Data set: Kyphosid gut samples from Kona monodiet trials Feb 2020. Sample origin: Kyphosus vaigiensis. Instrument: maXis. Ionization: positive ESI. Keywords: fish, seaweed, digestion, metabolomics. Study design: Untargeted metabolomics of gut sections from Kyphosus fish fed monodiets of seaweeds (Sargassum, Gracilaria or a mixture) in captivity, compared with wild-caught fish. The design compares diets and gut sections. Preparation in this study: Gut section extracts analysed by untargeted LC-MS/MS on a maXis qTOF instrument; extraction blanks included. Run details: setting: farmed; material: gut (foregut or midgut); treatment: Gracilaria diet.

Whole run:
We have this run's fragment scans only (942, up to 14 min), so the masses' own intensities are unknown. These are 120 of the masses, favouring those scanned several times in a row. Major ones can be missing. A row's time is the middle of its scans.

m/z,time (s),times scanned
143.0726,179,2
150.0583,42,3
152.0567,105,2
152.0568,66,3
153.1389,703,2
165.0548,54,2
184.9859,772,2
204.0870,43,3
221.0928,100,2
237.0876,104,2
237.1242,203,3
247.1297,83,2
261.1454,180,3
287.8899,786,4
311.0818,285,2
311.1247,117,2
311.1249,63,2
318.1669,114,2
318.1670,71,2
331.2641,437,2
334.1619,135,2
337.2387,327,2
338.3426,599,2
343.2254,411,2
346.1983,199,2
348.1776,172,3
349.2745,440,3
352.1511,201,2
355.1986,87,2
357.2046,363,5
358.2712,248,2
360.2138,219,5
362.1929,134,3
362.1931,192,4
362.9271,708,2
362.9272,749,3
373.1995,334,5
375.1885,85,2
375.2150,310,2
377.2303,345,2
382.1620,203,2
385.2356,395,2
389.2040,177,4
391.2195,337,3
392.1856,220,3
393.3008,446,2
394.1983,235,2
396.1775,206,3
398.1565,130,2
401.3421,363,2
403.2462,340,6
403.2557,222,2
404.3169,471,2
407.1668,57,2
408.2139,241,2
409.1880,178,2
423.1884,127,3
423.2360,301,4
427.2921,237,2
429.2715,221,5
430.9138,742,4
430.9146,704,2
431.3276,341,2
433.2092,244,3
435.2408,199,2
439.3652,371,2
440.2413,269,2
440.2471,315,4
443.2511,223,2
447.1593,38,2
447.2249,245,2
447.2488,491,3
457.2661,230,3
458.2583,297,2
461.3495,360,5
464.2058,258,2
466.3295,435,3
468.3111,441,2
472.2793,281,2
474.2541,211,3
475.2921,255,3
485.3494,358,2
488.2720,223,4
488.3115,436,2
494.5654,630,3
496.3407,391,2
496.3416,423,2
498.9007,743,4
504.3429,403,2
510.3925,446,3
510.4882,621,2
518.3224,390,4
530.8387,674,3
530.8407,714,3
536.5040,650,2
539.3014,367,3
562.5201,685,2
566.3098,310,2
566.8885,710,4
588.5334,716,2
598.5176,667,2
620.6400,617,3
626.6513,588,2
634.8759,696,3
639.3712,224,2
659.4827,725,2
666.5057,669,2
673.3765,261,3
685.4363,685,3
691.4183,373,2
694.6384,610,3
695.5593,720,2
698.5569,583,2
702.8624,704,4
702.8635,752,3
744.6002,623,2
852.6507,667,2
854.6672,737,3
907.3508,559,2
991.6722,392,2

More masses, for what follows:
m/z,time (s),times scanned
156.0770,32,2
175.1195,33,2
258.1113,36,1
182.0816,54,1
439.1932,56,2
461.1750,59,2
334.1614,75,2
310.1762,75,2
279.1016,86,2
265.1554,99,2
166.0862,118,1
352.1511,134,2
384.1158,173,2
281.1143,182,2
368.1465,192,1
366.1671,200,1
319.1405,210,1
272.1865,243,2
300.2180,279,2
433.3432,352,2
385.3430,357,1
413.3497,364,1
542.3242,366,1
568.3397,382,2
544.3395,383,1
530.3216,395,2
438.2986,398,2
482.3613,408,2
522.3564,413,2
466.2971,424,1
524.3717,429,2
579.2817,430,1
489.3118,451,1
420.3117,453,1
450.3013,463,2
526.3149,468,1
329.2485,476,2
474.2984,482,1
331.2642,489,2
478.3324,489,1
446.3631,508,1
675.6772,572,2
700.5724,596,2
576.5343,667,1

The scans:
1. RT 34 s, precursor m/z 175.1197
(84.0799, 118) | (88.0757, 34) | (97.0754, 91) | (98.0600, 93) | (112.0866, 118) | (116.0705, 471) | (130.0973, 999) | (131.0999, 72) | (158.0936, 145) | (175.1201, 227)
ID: Best structure, with high confidence: Arginine, NC(N)=NCCCC(N)C(=O)O (C6H14N4O2, [M+H]+). Class: Carboxylic acids and derivatives.
Assigned peaks: 175.1201 C6H15N4O2+ (precursor) | 130.0973 C5H12N3O+ (loss of CH3NO) | 116.0705 C5H10NO2+ from *CCCC(N)C(=O)O | 112.0866 C5H10N3+ (loss of CH5NO2) | 98.0600 C5H8NO+ (loss of CH7N3O) | 97.0754 C5H9N2+ (loss of CH6N2O2) | 84.0799 C5H10N+ (loss of CH5N3O2)
Chance of each structure for C6H14N4O2 [M+H]+: Arginine, NC(N)=NCCCC(N)C(=O)O: 0.90 | something else: 0.10

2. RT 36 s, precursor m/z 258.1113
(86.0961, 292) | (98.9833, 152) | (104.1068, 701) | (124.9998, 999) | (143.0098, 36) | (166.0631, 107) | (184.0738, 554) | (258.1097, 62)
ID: [M+H]+, C8H20NO6P, C[N+](C)(C)CCOP(=O)([O-])OCC(O)CO, Glycero-3-phosphocholine [level 2]. Compound class: Lipids and lipid-like molecules / Glycerophospholipids.
Assigned peaks: 258.1097 C8H21NO6P+ (precursor) | 184.0738 C5H15NO4P+ phosphocholine head group | 166.0631 C5H13NO3P+ from *P(=O)([O-])OCC[N+](C)(C)C | 124.9998 C2H6O4P+ (loss of C6H15NO2) | 104.1068 C5H14NO+ choline | 98.9833 H4O4P+ (loss of C8H17NO2) | 86.0961 C5H12N+ (loss of C3H9O6P)

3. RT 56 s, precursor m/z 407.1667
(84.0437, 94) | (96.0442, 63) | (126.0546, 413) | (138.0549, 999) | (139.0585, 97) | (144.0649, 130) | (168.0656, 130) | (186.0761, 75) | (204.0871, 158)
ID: Tentatively NAGOS-2, CC(=O)NC1C(O)OC(CO)C(OC2OC(CO)C(O)C(O)C2NC(C)=O)C1O (C16H28N2O11, [M+H-H2O]+). Class: Organooxygen compounds.
Assigned peaks: 204.0871 C8H14NO5+ | 186.0761 C8H12NO4+ | 168.0656 C8H10NO3+ | 144.0649 C6H10NO3+ | 138.0549 C7H8NO2+ | 126.0546 C6H8NO2+ | 96.0442 C5H6NO+ | 84.0437 C4H6NO+
Chance of each structure for C16H28N2O11 [M+H-H2O]+: NAGOS-2, CC(=O)NC1C(O)OC(CO)C(OC2OC(CO)C(O)C(O)C2NC(C)=O)C1O: 0.68 | GlcpNAc-(1->3)-GalpNAc, CC(=O)NC1C(OC2C(O)C(CO)OC(O)C2NC(C)=O)OC(CO)C(O)C1O: 0.07 | CC(=O)NC1C(O)OC(COC2OC(CO)C(O)C(O)C2NC(C)=O)C(O)C1O: 0.03 | something else: 0.22

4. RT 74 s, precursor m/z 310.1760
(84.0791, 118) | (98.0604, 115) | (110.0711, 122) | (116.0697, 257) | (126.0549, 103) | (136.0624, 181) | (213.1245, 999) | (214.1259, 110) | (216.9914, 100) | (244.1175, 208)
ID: [M+H]+ of C15H23N3O4; a weak lead is Pro-Pro-Pro, O=C(O)C1CCCN1C(=O)C1CCCN1C(=O)C1CCCN1 or something close to it.
Assigned peaks: 213.1245 C13H15N3+• | 136.0624 C7H8N2O+• | 126.0549 C6H8NO2+ (loss of C9H16N2O2) | 116.0697 C5H10NO2+ (loss of C10H14N2O2) | 110.0711 C5H8N3+ | 98.0604 C5H8NO+

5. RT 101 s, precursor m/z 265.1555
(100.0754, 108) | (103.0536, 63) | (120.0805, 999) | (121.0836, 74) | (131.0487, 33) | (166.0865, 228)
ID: [M+H]+ of C14H20N2O3; a weak lead is 2-(5-aminopentanoylamino)-3-phenylpropanoic acid, NCCCCC(=O)NC(Cc1ccccc1)C(=O)O or something close to it. Class: Carboxylic acids and derivatives.
Assigned peaks: 166.0865 C9H12NO2+ (loss of C5H9NO) | 120.0805 C8H10N+ (loss of C6H11NO3) | 103.0536 C8H7+ (loss of C6H14N2O3) | 100.0754 C5H10NO+ (loss of C9H11NO2)
Chance of each structure for C14H20N2O3 [M+H]+: 2-(5-aminopentanoylamino)-3-phenylpropanoic acid, NCCCCC(=O)NC(Cc1ccccc1)C(=O)O: 0.24 | 2-(4-aminopentanoylamino)-3-phenylpropanoic acid, CC(N)CCC(=O)NC(Cc1ccccc1)C(=O)O: 0.11 | 2-[(4-amino-2-methylbutanoyl)amino]-3-phenylpropanoic acid, CC(CCN)C(=O)NC(Cc1ccccc1)C(=O)O: 0.04 | something else: 0.61

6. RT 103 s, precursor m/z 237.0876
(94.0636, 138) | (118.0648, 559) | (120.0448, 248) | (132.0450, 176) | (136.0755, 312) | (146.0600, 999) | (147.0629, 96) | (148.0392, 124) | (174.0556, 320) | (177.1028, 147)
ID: Best structure, with high confidence: Formylkynurenine, NC(CC(=O)c1ccccc1NC=O)C(=O)O (C11H12N2O4, [M+H]+). Class: Organooxygen compounds.
Assigned peaks: 148.0392 C8H6NO2+ from *C(=O)c1ccccc1NC=O | 146.0600 C9H8NO+ (loss of C2H5NO3) | 136.0755 C8H10NO+ (loss of C3H3NO3) | 132.0450 C8H6NO+ (loss of C3H7NO3) | 120.0448 C7H6NO+ from *c1ccccc1NC=O | 118.0648 C8H8N+ (loss of C3H5NO4)
Chance of each structure for C11H12N2O4 [M+H]+: Formylkynurenine, NC(CC(=O)c1ccccc1NC=O)C(=O)O: 0.96 | something else: 0.04

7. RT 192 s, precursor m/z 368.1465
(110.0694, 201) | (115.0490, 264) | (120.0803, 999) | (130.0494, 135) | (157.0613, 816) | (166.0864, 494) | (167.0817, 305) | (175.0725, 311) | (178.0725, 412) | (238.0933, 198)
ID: [M+H]+ of C16H21N3O7; a weak lead is Ser-Asp-Phe, NC(CO)C(=O)NC(CC(=O)O)C(=O)NC(Cc1ccccc1)C(=O)O or something close to it.
Assigned peaks: 238.0933 C11H14N2O4+• | 178.0725 C9H10N2O2+• | 167.0817 C8H11N2O2+ | 166.0864 C9H12NO2+ | 157.0613 C6H9N2O3+ | 130.0494 C5H8NO3+ | 120.0803 C8H10N+ | 115.0490 C4H7N2O2+

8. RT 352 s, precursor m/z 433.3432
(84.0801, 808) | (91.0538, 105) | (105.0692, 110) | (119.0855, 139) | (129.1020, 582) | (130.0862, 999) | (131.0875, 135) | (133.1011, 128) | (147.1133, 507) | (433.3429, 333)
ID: Lipid FA 20:4 amide of lysine (C26H44N2O3, [M+H]+); chains and positions are not fixed.
Assigned peaks: 433.3429 C26H45N2O3+ (precursor) | 147.1133 C6H15N2O2+ | 133.1011 C10H13+ | 130.0862 C6H12NO2+ | 129.1020 C6H13N2O+ | 119.0855 C9H11+ | 105.0692 C8H9+ | 91.0538 C7H7+ | 84.0801 C5H10N+

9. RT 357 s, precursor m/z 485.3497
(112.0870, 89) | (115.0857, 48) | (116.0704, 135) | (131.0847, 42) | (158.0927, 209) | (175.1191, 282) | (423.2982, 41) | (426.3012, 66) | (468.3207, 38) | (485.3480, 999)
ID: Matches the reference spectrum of FA 22:6 amide of arginine: C28H44N4O3, ion [M+H]+. Compound class: N-acyl amide.
Assigned peaks: 485.3480 C28H45N4O3+ (precursor) | 468.3207 C28H42N3O3+ (loss of NH3) | 426.3012 C27H40NO3+ (loss of CH5N3) | 175.1191 C6H15N4O2+ | 158.0927 C6H12N3O2+ | 131.0847 C10H11+ | 116.0704 C5H10NO2+ | 115.0857 C5H11N2O+ | 112.0870 C5H10N3+

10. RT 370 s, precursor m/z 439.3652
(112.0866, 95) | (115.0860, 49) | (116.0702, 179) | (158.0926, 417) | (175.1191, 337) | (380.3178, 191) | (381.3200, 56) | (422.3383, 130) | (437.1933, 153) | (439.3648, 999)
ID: A weak lead: FA 18:1 amide of arginine, C24H46N4O3, [M+H]+.
Assigned peaks: 439.3648 C24H47N4O3+ (precursor) | 422.3383 C24H44N3O3+ (loss of NH3) | 175.1191 C6H15N4O2+ | 158.0926 C6H12N3O2+ | 116.0702 C5H10NO2+ | 115.0860 C5H11N2O+ | 112.0866 C5H10N3+

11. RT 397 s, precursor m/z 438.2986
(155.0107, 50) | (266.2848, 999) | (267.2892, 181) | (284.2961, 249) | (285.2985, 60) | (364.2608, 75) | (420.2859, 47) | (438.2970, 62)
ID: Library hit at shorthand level: LPE O-16:1 | C21H44NO6P | [M+H]+. (ether lysophosphatidylethanolamine).
Assigned peaks: 438.2970 C21H45NO6P+ (precursor) | 420.2859 C21H43NO5P+ (loss of H2O) | 364.2608 C18H39NO4P+ (loss of C3H6O2) | 266.2848 C18H36N+ (loss of C3H9O6P) | 155.0107 C3H8O5P+

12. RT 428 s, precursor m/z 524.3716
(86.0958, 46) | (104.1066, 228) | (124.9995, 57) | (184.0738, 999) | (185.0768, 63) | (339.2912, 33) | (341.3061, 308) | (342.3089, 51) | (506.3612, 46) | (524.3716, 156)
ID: lysophosphatidylcholine; LPC 18:0; C26H54NO7P; [M+H]+.
Assigned peaks: 524.3716 C26H55NO7P+ (precursor) | 506.3612 C26H53NO6P+ (loss of H2O) | 341.3061 C24H39N+• | 184.0738 C5H15NO4P+ | 124.9995 C2H6O4P+ | 104.1066 C5H14NO+ | 86.0958 C5H12N+

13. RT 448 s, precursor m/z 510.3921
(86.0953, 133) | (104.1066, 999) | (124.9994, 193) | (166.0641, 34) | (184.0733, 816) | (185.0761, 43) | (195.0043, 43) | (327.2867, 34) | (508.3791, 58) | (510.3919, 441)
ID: C26H56NO6P, seen as [M+H]+: LPC O-18:0. Belongs to ether lysophosphatidylcholine.
Assigned peaks: 510.3919 C26H57NO6P+ (precursor) | 184.0733 C5H15NO4P+ | 124.9994 C2H6O4P+ | 104.1066 C5H14NO+ | 86.0953 C5H12N+

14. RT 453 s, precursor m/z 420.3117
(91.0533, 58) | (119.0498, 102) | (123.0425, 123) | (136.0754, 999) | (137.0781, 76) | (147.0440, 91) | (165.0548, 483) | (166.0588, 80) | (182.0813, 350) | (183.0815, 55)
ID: Putatively Tyr-C16:0 (C25H41NO4, [M+H]+): CCCCCCCCCCCCCCCC(=O)NC(Cc1ccc(O)cc1)C(=O)O The spectrum does not place double bonds or branches. Class: Organic acids and derivatives / Carboxylic acids and derivatives.
Assigned peaks: 182.0813 C9H12NO3+ | 165.0548 C9H9O3+ | 147.0440 C9H7O2+ | 136.0754 C8H10NO+ | 119.0498 C8H7O+ | 91.0533 C7H7+

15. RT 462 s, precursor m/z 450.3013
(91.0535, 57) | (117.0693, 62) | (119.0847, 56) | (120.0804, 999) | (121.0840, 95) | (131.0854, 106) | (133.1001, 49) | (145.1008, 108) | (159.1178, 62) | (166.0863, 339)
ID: FA 20:5 amide of phenylalanine, C29H39NO3, [M+H]+ (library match). Compound class: N-acyl amide.
Assigned peaks: 166.0863 C9H12NO2+ | 145.1008 C11H13+ | 133.1001 C10H13+ | 131.0854 C10H11+ | 120.0804 C8H10N+ | 119.0847 C9H11+ | 117.0693 C9H9+ | 91.0535 C7H7+

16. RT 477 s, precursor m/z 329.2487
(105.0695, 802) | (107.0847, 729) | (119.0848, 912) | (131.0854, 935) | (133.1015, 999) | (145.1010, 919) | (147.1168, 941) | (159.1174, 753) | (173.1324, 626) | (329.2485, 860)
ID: FA 22:6, C22H32O2, [M+H]+ (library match). Belongs to fatty acid.
Assigned peaks: 329.2485 C22H33O2+ (precursor) | 173.1324 C13H17+ (loss of C9H16O2) | 159.1174 C12H15+ (loss of C10H18O2) | 147.1168 C11H15+ (loss of C11H18O2) | 145.1010 C11H13+ (loss of C11H20O2) | 133.1015 C10H13+ (loss of C12H20O2) | 131.0854 C10H11+ (loss of C12H22O2) | 119.0848 C9H11+ | 107.0847 C8H11+ | 105.0695 C8H9+

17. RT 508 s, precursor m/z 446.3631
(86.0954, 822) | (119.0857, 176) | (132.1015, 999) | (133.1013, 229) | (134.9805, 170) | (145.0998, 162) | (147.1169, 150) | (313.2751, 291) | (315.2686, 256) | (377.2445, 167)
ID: Lipid FA 22:4 amide of leucine (C28H47NO3, [M+H]+), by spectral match. Compound class: N-acyl amide.
Assigned peaks: 315.2686 C22H35O+ (loss of C6H13NO2) | 147.1169 C11H15+ | 133.1013 C10H13+ | 132.1015 C6H14NO2+ | 119.0857 C9H11+ | 86.0954 C5H12N+

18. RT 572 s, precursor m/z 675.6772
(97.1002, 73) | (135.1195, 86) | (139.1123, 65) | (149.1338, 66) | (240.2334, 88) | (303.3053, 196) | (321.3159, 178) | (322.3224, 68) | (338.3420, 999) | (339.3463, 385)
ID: A weak lead: FA 22:1 amide, C22H43NO, [2M+H]+. This ion alone may not settle the call.
Assigned peaks: 338.3420 C22H44NO+ | 321.3159 C22H41O+ | 303.3053 C22H39+ | 139.1123 C9H15O+ | 97.1002 C7H13+

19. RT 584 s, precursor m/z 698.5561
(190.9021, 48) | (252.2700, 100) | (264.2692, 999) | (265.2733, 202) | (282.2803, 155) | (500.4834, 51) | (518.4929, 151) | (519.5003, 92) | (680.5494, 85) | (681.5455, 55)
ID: The fragments point to hexosylceramide: HexCer 18:1;O2/16:1, C40H75NO8, [M+H]+. Double-bond positions are not determined.
Assigned peaks: 518.4929 C34H64NO2+ (loss of C6H12O6) | 500.4834 C34H62NO+ (loss of C6H14O7) | 264.2692 C18H34N+

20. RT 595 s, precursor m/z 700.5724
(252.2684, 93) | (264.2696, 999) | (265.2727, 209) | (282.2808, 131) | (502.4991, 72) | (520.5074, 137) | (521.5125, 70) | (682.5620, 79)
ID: Level 3: HexCer 18:1;O2/16:0 | C40H77NO8 | [M+H]+.
Assigned peaks: 682.5620 C40H76NO7+ (loss of H2O) | 520.5074 C34H66NO2+ (loss of C6H12O6) | 502.4991 C34H64NO+ (loss of C6H14O7) | 252.2684 C17H34N+

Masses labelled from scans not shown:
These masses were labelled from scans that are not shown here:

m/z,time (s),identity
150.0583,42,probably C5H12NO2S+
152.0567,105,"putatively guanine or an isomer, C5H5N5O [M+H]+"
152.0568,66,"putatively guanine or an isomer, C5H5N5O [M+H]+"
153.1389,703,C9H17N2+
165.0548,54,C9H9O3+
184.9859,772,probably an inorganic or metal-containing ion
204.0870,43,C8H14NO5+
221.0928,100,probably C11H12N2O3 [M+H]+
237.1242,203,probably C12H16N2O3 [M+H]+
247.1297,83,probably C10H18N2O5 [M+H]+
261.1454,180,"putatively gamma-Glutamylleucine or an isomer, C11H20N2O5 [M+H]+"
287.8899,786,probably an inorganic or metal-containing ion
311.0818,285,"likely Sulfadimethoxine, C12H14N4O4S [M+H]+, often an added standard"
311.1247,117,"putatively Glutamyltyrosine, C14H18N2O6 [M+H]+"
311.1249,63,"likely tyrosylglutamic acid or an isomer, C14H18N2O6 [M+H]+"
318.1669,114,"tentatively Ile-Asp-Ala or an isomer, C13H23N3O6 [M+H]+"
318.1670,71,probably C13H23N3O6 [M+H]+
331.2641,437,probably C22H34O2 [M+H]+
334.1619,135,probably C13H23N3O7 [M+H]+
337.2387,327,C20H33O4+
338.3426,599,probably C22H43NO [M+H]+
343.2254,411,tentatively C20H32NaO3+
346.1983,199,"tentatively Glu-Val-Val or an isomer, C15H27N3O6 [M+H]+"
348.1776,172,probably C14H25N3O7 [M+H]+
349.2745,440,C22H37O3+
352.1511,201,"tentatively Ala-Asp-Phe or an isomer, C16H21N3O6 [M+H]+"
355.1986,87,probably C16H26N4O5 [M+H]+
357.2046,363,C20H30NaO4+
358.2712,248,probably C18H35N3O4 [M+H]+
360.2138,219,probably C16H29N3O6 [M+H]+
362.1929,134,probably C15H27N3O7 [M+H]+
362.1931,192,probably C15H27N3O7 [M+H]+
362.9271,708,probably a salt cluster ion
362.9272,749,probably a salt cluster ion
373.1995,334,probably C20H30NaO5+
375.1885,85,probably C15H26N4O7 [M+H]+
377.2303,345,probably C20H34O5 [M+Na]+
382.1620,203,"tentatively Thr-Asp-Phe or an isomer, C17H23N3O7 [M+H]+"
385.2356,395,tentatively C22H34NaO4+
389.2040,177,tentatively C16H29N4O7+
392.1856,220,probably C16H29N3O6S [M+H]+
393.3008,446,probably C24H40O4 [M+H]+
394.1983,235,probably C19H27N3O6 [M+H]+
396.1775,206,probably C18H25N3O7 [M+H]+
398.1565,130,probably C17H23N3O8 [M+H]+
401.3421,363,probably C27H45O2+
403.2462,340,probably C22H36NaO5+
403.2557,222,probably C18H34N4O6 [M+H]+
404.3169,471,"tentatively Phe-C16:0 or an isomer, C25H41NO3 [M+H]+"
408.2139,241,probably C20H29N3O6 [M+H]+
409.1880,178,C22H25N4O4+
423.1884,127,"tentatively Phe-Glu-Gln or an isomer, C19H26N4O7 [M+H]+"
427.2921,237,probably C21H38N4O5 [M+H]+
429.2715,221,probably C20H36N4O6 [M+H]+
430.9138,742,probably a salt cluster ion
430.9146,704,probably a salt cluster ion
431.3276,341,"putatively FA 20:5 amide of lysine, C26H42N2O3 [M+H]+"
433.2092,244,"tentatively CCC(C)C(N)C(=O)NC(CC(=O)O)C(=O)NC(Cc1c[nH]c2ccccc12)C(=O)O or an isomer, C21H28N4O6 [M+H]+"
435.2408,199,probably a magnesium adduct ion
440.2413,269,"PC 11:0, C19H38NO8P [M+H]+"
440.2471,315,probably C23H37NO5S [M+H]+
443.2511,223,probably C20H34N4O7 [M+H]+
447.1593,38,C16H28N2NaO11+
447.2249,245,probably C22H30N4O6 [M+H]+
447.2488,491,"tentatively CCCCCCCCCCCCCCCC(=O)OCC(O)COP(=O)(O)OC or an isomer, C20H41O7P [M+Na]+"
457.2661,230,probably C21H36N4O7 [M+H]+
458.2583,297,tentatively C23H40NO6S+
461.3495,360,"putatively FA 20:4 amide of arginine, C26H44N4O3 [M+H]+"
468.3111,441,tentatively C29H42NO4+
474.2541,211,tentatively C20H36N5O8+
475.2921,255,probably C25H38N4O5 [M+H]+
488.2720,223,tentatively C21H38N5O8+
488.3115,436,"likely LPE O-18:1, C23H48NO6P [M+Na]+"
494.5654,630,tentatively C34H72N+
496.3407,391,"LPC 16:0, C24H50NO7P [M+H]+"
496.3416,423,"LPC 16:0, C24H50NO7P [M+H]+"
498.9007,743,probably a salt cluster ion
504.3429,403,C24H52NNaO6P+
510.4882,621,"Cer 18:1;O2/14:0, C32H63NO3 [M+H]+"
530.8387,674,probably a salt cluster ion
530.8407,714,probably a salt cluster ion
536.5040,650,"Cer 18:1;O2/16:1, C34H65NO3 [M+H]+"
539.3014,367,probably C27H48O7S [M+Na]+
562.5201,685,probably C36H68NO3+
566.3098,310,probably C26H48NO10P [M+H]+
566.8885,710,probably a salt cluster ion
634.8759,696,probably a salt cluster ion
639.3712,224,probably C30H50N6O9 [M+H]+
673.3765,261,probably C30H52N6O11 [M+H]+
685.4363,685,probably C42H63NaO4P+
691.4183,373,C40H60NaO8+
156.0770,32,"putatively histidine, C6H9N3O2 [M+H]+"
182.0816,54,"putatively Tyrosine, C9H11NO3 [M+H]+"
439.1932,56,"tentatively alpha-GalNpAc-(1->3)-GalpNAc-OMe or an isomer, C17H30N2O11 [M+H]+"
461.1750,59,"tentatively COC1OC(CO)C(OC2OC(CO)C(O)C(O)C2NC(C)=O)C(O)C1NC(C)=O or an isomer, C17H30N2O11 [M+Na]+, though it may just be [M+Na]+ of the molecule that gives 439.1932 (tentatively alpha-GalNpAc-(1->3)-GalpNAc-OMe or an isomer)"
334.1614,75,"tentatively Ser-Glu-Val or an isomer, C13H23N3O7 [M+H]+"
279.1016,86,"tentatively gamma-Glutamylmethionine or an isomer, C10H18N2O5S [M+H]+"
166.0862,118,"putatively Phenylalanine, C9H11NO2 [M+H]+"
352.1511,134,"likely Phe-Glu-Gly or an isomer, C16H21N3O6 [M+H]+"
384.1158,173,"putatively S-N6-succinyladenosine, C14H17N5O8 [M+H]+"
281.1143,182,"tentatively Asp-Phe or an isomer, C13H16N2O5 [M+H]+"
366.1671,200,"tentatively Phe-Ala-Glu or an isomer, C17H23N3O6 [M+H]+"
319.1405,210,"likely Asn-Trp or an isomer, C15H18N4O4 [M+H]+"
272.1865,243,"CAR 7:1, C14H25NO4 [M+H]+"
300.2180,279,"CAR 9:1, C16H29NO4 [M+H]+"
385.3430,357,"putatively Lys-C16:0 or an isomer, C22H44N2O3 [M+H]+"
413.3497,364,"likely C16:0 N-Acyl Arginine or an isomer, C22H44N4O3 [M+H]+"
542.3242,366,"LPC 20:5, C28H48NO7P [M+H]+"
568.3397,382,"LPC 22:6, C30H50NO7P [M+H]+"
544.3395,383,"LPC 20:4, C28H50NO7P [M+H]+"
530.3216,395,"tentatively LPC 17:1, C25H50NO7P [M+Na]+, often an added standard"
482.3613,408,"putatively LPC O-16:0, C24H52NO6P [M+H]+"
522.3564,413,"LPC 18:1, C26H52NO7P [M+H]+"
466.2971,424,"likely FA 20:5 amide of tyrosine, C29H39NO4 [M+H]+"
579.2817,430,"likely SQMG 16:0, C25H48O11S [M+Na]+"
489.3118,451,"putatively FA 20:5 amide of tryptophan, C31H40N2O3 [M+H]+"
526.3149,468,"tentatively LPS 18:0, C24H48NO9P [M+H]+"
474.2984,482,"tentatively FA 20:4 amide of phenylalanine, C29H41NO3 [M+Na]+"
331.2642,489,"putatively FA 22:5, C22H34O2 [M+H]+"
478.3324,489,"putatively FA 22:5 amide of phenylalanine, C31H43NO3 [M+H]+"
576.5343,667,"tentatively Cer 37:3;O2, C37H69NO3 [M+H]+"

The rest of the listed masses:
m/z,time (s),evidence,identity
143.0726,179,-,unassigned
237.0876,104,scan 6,"Formylkynurenine, C11H12N2O4 [M+H]+"
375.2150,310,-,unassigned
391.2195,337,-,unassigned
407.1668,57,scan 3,"tentatively NAGOS-2, C16H28N2O11 [M+H-H2O]+"
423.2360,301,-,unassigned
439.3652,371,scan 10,"tentatively FA 18:1 amide of arginine, C24H46N4O3 [M+H]+"
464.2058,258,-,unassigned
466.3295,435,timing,probably [M+H]+ of the molecule that gives 488.3115 (likely LPE O-18:1)
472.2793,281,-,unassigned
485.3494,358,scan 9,"putatively FA 22:6 amide of arginine, C28H44N4O3 [M+H]+"
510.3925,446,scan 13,"putatively LPC O-18:0, C26H56NO6P [M+H]+"
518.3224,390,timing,probably [M+Na]+ of the molecule that gives 496.3407 (LPC 16:0)
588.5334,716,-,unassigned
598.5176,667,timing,probably [M+Na]+ of the molecule that gives 576.5343 (tentatively Cer 37:3;O2)
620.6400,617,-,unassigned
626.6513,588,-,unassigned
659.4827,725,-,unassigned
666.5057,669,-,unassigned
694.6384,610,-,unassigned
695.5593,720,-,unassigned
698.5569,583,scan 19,"HexCer 18:1;O2/16:1, C40H75NO8 [M+H]+"
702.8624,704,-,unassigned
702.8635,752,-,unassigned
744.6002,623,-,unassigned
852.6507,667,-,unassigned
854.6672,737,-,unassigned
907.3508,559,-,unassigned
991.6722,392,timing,probably [2M+H]+ of the molecule that gives 496.3407 (LPC 16:0)
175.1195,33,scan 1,"Arginine, C6H14N4O2 [M+H]+"
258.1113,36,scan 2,"putatively Glycero-3-phosphocholine, C8H20NO6P [M+H]+"
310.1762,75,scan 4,"tentatively Pro-Pro-Pro or an isomer, C15H23N3O4 [M+H]+"
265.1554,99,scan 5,"tentatively 2-(5-aminopentanoylamino)-3-phenylpropanoic acid or an isomer, C14H20N2O3 [M+H]+"
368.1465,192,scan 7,"tentatively Ser-Asp-Phe or an isomer, C16H21N3O7 [M+H]+"
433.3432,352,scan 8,"FA 20:4 amide of lysine, C26H44N2O3 [M+H]+"
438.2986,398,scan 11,"putatively LPE O-16:1, C21H44NO6P [M+H]+"
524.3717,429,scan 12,"LPC 18:0, C26H54NO7P [M+H]+"
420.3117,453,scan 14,"putatively Tyr-C16:0 or an isomer, C25H41NO4 [M+H]+"
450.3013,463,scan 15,"putatively FA 20:5 amide of phenylalanine, C29H39NO3 [M+H]+"
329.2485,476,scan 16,"putatively FA 22:6, C22H32O2 [M+H]+"
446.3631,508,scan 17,"putatively FA 22:4 amide of leucine, C28H47NO3 [M+H]+"
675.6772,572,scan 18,"tentatively FA 22:1 amide, C22H43NO [2M+H]+, usually a lab contaminant"
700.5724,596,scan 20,"HexCer 18:1;O2/16:0, C40H77NO8 [M+H]+"

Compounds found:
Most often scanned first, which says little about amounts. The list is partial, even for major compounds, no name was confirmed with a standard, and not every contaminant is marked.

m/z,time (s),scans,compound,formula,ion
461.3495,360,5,putatively FA 20:4 amide of arginine,C26H44N4O3,[M+H]+
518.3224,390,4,LPC 16:0,C24H50NO7P,probably [M+Na]+
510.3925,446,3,putatively LPC O-18:0,C26H56NO6P,[M+H]+
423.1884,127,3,tentatively Phe-Glu-Gln or an isomer,C19H26N4O7,[M+H]+
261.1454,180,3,putatively gamma-Glutamylleucine or an isomer,C11H20N2O5,[M+H]+
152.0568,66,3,putatively guanine or an isomer,C5H5N5O,[M+H]+
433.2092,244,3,tentatively CCC(C)C(N)C(=O)NC(CC(=O)O)C(=O)NC(Cc1c[nH]c2ccccc12)C(=O)O or an isomer,C21H28N4O6,[M+H]+
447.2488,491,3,tentatively CCCCCCCCCCCCCCCC(=O)OCC(O)COP(=O)(O)OC or an isomer,C20H41O7P,[M+Na]+
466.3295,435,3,likely LPE O-18:1,C23H48NO6P,probably [M+H]+
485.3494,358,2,putatively FA 22:6 amide of arginine,C28H44N4O3,[M+H]+
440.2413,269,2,PC 11:0,C19H38NO8P,[M+H]+
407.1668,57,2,tentatively NAGOS-2,C16H28N2O11,[M+H-H2O]+
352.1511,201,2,tentatively Ala-Asp-Phe or an isomer,C16H21N3O6,[M+H]+
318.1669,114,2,tentatively Ile-Asp-Ala or an isomer,C13H23N3O6,[M+H]+
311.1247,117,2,putatively Glutamyltyrosine,C14H18N2O6,[M+H]+
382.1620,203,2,tentatively Thr-Asp-Phe or an isomer,C17H23N3O7,[M+H]+
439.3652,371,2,tentatively FA 18:1 amide of arginine,C24H46N4O3,[M+H]+
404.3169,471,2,tentatively Phe-C16:0 or an isomer,C25H41NO3,[M+H]+
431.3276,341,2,putatively FA 20:5 amide of lysine,C26H42N2O3,[M+H]+
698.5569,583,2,HexCer 18:1;O2/16:1,C40H75NO8,[M+H]+
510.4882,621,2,Cer 18:1;O2/14:0,C32H63NO3,[M+H]+
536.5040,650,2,Cer 18:1;O2/16:1,C34H65NO3,[M+H]+
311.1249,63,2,likely tyrosylglutamic acid or an isomer,C14H18N2O6,[M+H]+
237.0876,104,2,Formylkynurenine,C11H12N2O4,[M+H]+
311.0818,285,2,"likely Sulfadimethoxine, often an added standard",C12H14N4O4S,[M+H]+
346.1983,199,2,tentatively Glu-Val-Val or an isomer,C15H27N3O6,[M+H]+
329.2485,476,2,putatively FA 22:6,C22H32O2,[M+H]+
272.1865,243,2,CAR 7:1,C14H25NO4,[M+H]+
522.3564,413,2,LPC 18:1,C26H52NO7P,[M+H]+
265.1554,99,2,tentatively 2-(5-aminopentanoylamino)-3-phenylpropanoic acid or an isomer,C14H20N2O3,[M+H]+
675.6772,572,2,"tentatively FA 22:1 amide, usually a lab contaminant",C22H43NO,[2M+H]+
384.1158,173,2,putatively S-N6-succinyladenosine,C14H17N5O8,[M+H]+
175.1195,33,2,Arginine,C6H14N4O2,[M+H]+
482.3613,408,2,putatively LPC O-16:0,C24H52NO6P,[M+H]+
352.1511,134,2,likely Phe-Glu-Gly or an isomer,C16H21N3O6,[M+H]+
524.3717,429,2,LPC 18:0,C26H54NO7P,[M+H]+
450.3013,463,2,putatively FA 20:5 amide of phenylalanine,C29H39NO3,[M+H]+
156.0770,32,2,putatively histidine,C6H9N3O2,[M+H]+
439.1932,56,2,tentatively alpha-GalNpAc-(1->3)-GalpNAc-OMe or an isomer,C17H30N2O11,[M+H]+
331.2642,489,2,putatively FA 22:5,C22H34O2,[M+H]+
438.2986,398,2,putatively LPE O-16:1,C21H44NO6P,[M+H]+
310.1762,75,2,tentatively Pro-Pro-Pro or an isomer,C15H23N3O4,[M+H]+
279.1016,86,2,tentatively gamma-Glutamylmethionine or an isomer,C10H18N2O5S,[M+H]+
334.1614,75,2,tentatively Ser-Glu-Val or an isomer,C13H23N3O7,[M+H]+
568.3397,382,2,LPC 22:6,C30H50NO7P,[M+H]+
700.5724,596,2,HexCer 18:1;O2/16:0,C40H77NO8,[M+H]+
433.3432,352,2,FA 20:4 amide of lysine,C26H44N2O3,[M+H]+
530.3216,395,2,"tentatively LPC 17:1, often an added standard",C25H50NO7P,[M+Na]+
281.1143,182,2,tentatively Asp-Phe or an isomer,C13H16N2O5,[M+H]+
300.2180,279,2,CAR 9:1,C16H29NO4,[M+H]+
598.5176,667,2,tentatively Cer 37:3;O2,C37H69NO3,probably [M+Na]+
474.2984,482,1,tentatively FA 20:4 amide of phenylalanine,C29H41NO3,[M+Na]+
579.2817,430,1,likely SQMG 16:0,C25H48O11S,[M+Na]+
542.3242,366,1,LPC 20:5,C28H48NO7P,[M+H]+
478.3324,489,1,putatively FA 22:5 amide of phenylalanine,C31H43NO3,[M+H]+
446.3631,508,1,putatively FA 22:4 amide of leucine,C28H47NO3,[M+H]+
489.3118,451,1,putatively FA 20:5 amide of tryptophan,C31H40N2O3,[M+H]+
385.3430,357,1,putatively Lys-C16:0 or an isomer,C22H44N2O3,[M+H]+
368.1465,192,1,tentatively Ser-Asp-Phe or an isomer,C16H21N3O7,[M+H]+
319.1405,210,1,likely Asn-Trp or an isomer,C15H18N4O4,[M+H]+
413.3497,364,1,likely C16:0 N-Acyl Arginine or an isomer,C22H44N4O3,[M+H]+
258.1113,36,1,putatively Glycero-3-phosphocholine,C8H20NO6P,[M+H]+
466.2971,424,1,likely FA 20:5 amide of tyrosine,C29H39NO4,[M+H]+
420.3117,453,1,putatively Tyr-C16:0 or an isomer,C25H41NO4,[M+H]+
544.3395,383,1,LPC 20:4,C28H50NO7P,[M+H]+
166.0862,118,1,putatively Phenylalanine,C9H11NO2,[M+H]+
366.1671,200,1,tentatively Phe-Ala-Glu or an isomer,C17H23N3O6,[M+H]+
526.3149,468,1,tentatively LPS 18:0,C24H48NO9P,[M+H]+
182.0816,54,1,putatively Tyrosine,C9H11NO3,[M+H]+